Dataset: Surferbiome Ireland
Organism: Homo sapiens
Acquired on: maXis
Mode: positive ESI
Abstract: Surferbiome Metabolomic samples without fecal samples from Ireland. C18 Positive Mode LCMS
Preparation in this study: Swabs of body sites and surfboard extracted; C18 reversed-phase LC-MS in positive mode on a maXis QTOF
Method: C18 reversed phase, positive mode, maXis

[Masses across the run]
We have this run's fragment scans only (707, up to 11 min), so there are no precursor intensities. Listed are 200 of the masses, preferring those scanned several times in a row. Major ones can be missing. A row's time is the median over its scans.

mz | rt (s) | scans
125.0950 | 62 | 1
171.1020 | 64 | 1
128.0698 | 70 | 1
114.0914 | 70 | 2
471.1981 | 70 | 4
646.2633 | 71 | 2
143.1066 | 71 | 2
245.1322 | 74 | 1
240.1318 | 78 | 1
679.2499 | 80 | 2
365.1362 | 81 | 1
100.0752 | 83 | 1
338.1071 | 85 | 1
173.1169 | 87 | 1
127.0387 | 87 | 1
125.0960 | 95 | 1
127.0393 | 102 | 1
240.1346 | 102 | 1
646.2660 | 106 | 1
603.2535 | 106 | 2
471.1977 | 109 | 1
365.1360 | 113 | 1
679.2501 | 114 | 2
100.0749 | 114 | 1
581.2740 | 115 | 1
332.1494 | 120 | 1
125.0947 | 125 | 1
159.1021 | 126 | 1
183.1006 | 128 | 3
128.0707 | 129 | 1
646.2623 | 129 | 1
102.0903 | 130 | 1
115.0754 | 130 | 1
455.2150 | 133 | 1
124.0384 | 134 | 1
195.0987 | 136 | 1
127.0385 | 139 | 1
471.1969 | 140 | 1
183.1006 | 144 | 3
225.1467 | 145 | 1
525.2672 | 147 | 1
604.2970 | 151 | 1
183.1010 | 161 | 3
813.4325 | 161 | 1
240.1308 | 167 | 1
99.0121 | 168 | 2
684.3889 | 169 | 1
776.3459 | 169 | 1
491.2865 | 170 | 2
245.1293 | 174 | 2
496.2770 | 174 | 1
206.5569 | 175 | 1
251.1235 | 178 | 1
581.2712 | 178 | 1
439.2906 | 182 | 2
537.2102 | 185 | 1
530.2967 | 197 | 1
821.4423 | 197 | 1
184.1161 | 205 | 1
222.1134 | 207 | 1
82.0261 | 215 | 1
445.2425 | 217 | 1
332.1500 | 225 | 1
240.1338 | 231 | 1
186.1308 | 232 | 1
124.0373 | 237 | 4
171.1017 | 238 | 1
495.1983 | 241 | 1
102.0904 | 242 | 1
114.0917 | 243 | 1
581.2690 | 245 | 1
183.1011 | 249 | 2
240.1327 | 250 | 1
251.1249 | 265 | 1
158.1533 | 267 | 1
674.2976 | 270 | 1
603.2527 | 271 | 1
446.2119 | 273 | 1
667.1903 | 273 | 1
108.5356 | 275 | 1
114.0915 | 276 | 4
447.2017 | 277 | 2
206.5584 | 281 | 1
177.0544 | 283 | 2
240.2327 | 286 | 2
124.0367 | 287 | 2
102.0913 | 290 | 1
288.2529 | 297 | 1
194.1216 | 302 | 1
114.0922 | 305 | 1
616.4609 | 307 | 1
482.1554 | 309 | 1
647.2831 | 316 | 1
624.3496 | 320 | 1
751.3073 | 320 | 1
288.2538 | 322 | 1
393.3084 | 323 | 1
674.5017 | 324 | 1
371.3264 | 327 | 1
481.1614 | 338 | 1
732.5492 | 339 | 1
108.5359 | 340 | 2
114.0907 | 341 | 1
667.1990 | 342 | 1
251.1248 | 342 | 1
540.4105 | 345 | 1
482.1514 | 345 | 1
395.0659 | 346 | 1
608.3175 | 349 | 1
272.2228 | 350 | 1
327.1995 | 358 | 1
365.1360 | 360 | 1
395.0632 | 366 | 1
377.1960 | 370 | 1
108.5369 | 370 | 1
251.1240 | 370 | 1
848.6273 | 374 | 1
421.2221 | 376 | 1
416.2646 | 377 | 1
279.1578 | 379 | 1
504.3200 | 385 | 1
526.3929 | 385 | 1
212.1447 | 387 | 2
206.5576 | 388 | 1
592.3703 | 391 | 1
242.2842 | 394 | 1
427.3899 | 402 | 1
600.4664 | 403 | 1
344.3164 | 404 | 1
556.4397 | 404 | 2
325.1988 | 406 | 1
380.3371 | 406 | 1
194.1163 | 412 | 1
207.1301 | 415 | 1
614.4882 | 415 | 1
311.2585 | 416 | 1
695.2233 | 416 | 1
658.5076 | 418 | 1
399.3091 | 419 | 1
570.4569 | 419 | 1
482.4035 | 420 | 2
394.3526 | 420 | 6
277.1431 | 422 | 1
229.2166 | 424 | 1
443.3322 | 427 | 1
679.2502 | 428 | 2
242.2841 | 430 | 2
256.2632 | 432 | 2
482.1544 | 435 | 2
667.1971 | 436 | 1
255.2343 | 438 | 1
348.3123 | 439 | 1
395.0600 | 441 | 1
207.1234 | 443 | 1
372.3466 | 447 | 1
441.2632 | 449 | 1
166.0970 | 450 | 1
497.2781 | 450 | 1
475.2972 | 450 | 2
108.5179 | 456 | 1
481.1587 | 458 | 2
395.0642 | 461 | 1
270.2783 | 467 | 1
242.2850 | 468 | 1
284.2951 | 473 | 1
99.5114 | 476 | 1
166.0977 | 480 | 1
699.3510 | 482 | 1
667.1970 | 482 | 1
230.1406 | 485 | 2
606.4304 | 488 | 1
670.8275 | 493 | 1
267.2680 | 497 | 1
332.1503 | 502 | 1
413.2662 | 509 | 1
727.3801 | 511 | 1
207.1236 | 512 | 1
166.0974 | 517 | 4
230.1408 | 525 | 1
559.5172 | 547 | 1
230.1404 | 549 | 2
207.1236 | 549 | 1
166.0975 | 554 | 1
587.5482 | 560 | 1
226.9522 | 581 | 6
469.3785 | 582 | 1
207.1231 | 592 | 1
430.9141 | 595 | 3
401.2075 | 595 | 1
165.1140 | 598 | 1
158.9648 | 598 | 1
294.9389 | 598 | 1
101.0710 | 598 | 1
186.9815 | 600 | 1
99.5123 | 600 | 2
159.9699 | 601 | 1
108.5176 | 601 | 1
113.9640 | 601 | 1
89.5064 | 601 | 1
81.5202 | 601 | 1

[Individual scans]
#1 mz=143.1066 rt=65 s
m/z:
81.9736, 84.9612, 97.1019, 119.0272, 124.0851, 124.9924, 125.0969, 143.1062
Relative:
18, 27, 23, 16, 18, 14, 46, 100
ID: Ion C8H15O2+, likely [M+H]+ of C8H14O2; structure open.

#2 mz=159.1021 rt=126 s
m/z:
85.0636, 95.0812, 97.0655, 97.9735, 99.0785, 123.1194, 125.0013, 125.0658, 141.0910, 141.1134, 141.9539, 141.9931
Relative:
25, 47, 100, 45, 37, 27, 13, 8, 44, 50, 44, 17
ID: Ion C8H15O3+, likely [M+H]+ of C8H14O3; structure open. Some main peaks are unassigned, so the spectrum may be mixed.

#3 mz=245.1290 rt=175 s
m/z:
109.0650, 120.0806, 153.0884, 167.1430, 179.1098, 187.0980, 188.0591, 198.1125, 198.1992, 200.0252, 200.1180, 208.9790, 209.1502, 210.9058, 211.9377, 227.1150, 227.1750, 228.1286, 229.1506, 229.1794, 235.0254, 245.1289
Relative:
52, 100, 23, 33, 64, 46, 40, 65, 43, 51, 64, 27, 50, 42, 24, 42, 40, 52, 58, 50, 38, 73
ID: Ion C14H17N2O2+, likely [M+H]+ of C14H16N2O2; structure open. Some main peaks are unassigned, so the spectrum may be mixed.

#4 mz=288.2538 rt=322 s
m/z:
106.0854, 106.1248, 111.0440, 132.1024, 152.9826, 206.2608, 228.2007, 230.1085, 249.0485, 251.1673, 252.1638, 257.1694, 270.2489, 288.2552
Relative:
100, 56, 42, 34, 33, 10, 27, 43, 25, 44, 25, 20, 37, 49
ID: [M+H]+ of C16H33NO3; a weak lead is Lauryl diethanolamide, CCCCCCCCCCCC(=O)N(CCO)CCO or something close to it. Some main peaks are unassigned, so the spectrum may be mixed.

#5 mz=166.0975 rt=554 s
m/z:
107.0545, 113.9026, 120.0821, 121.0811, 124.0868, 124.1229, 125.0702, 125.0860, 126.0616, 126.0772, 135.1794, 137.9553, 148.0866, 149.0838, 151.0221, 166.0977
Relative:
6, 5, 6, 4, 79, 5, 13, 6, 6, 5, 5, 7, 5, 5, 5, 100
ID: Ion C8H12N3O+, likely [M+H]+ of C8H11N3O; structure open. This scan alone may not settle the call. (p = 0.78).
Assigned peaks: 124.0868 C6H10N3+; 125.0702 C6H9N2O+; 148.0866 C8H10N3+; 166.0977 C8H12N3O+ precursor

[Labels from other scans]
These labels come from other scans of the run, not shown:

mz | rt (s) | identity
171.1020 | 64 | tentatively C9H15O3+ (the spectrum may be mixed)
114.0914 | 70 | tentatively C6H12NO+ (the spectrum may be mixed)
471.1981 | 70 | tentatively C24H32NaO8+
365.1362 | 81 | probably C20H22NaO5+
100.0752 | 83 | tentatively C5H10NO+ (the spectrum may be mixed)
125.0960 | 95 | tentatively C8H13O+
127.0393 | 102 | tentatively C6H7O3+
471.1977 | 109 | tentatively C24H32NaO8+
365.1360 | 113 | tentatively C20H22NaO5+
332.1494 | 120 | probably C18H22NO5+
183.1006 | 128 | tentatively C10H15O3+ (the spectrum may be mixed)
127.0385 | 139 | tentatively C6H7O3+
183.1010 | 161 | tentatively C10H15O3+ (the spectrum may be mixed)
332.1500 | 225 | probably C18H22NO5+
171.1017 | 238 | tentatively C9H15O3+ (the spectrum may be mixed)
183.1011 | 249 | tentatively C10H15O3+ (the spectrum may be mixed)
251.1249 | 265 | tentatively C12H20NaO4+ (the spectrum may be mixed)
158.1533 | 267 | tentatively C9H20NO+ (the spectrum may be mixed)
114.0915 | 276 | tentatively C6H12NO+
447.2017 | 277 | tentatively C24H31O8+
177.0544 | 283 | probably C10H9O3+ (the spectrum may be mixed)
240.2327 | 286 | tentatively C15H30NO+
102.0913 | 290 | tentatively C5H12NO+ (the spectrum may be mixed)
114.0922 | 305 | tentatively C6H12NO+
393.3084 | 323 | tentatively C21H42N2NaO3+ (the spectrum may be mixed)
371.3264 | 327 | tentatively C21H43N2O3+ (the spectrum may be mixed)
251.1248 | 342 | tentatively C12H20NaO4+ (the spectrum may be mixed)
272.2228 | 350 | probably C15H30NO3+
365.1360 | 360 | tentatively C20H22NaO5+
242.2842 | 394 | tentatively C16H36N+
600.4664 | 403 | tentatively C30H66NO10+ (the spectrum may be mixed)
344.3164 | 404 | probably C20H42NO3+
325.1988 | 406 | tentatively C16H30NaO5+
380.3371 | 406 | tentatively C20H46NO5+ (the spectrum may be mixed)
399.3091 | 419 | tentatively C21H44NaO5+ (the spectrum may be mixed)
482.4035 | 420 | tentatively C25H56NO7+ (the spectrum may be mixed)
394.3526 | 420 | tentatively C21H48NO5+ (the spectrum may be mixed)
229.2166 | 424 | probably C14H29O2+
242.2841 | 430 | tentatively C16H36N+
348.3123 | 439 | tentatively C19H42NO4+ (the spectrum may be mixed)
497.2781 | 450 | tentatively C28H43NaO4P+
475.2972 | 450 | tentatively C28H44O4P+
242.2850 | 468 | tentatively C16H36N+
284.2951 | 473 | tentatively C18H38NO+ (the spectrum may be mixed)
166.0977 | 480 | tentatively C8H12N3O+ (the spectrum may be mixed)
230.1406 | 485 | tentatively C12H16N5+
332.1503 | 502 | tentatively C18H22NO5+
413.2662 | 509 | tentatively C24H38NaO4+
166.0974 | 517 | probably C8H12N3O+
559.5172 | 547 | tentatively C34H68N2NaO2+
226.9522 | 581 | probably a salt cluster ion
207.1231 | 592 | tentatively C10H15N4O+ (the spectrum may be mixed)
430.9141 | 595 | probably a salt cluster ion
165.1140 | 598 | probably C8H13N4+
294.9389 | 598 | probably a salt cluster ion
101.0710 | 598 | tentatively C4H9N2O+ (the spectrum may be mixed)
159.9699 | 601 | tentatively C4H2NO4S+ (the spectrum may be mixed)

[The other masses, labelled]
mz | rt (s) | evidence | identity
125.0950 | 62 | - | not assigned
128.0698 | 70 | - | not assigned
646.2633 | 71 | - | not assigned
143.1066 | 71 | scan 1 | probably C8H14O2 [M+H]+
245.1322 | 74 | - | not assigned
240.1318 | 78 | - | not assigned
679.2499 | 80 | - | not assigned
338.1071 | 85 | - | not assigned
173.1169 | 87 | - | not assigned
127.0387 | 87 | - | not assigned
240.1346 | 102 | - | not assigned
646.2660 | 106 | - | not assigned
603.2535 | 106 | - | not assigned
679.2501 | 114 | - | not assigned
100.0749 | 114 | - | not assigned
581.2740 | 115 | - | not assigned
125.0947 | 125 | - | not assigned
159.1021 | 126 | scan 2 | probably C8H14O3 [M+H]+ (the spectrum may be mixed)
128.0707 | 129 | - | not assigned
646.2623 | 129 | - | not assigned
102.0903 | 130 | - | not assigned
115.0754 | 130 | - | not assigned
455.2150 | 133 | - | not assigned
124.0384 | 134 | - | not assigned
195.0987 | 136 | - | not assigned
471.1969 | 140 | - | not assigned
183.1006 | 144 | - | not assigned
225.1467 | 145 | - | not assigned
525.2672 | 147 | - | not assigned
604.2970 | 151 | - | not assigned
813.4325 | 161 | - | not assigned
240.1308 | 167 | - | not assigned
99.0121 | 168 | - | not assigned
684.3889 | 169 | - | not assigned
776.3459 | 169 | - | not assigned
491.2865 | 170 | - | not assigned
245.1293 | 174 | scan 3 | probably C14H16N2O2 [M+H]+ (the spectrum may be mixed)
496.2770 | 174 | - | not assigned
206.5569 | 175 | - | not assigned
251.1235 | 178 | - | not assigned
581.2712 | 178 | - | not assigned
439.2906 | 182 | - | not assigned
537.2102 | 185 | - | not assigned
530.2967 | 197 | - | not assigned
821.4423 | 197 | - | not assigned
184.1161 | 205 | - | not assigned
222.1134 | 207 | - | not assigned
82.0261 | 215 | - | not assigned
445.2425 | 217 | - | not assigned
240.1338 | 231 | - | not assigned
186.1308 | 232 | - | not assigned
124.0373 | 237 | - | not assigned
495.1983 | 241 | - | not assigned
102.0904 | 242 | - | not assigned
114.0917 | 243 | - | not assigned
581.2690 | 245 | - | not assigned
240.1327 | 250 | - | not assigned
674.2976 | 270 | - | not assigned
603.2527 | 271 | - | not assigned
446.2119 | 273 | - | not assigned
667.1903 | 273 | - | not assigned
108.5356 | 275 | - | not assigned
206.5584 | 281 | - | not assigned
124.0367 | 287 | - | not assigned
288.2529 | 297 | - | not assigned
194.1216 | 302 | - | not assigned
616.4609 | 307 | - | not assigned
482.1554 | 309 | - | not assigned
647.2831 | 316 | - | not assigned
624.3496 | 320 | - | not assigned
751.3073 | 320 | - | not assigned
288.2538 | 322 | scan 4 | tentatively Lauryl diethanolamide or an isomer, C16H33NO3 [M+H]+ (the spectrum may be mixed), usually a lab contaminant
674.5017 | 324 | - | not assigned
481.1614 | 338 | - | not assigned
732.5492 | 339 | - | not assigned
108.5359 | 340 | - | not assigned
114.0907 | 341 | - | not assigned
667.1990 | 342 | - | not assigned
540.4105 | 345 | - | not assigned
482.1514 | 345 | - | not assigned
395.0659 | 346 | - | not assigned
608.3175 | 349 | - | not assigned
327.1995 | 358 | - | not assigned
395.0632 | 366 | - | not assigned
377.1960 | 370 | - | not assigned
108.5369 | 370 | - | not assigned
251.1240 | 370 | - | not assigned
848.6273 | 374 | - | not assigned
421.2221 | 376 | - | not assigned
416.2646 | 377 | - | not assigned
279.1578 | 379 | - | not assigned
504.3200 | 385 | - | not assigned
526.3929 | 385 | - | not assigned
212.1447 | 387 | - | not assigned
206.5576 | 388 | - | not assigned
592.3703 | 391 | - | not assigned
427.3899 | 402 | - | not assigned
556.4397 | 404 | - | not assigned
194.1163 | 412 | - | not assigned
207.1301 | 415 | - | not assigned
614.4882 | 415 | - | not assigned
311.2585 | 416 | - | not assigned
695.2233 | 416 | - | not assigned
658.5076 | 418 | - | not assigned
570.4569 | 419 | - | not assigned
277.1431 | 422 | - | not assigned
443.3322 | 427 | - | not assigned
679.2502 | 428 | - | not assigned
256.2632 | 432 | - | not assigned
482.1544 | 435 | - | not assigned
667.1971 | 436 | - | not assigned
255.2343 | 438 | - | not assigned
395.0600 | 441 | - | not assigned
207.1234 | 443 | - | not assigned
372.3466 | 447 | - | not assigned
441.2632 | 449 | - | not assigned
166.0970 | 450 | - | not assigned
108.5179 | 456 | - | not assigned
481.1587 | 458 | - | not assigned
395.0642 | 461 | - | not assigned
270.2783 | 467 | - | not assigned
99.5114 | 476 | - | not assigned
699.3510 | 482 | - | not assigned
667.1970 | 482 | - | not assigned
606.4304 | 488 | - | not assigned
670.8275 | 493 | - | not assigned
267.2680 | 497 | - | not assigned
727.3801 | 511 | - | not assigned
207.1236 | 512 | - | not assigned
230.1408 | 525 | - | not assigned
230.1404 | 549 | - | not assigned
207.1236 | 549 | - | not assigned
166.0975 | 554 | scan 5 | probably C8H11N3O [M+H]+
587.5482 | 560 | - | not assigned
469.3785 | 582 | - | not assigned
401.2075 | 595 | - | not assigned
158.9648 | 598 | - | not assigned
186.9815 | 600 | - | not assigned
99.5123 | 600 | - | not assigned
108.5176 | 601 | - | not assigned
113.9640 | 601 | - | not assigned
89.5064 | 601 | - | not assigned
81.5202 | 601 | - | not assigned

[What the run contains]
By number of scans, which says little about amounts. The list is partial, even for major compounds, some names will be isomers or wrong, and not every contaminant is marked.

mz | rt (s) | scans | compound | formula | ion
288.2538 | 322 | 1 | tentatively Lauryl diethanolamide or an isomer (the spectrum may be mixed), usually a lab contaminant | C16H33NO3 | [M+H]+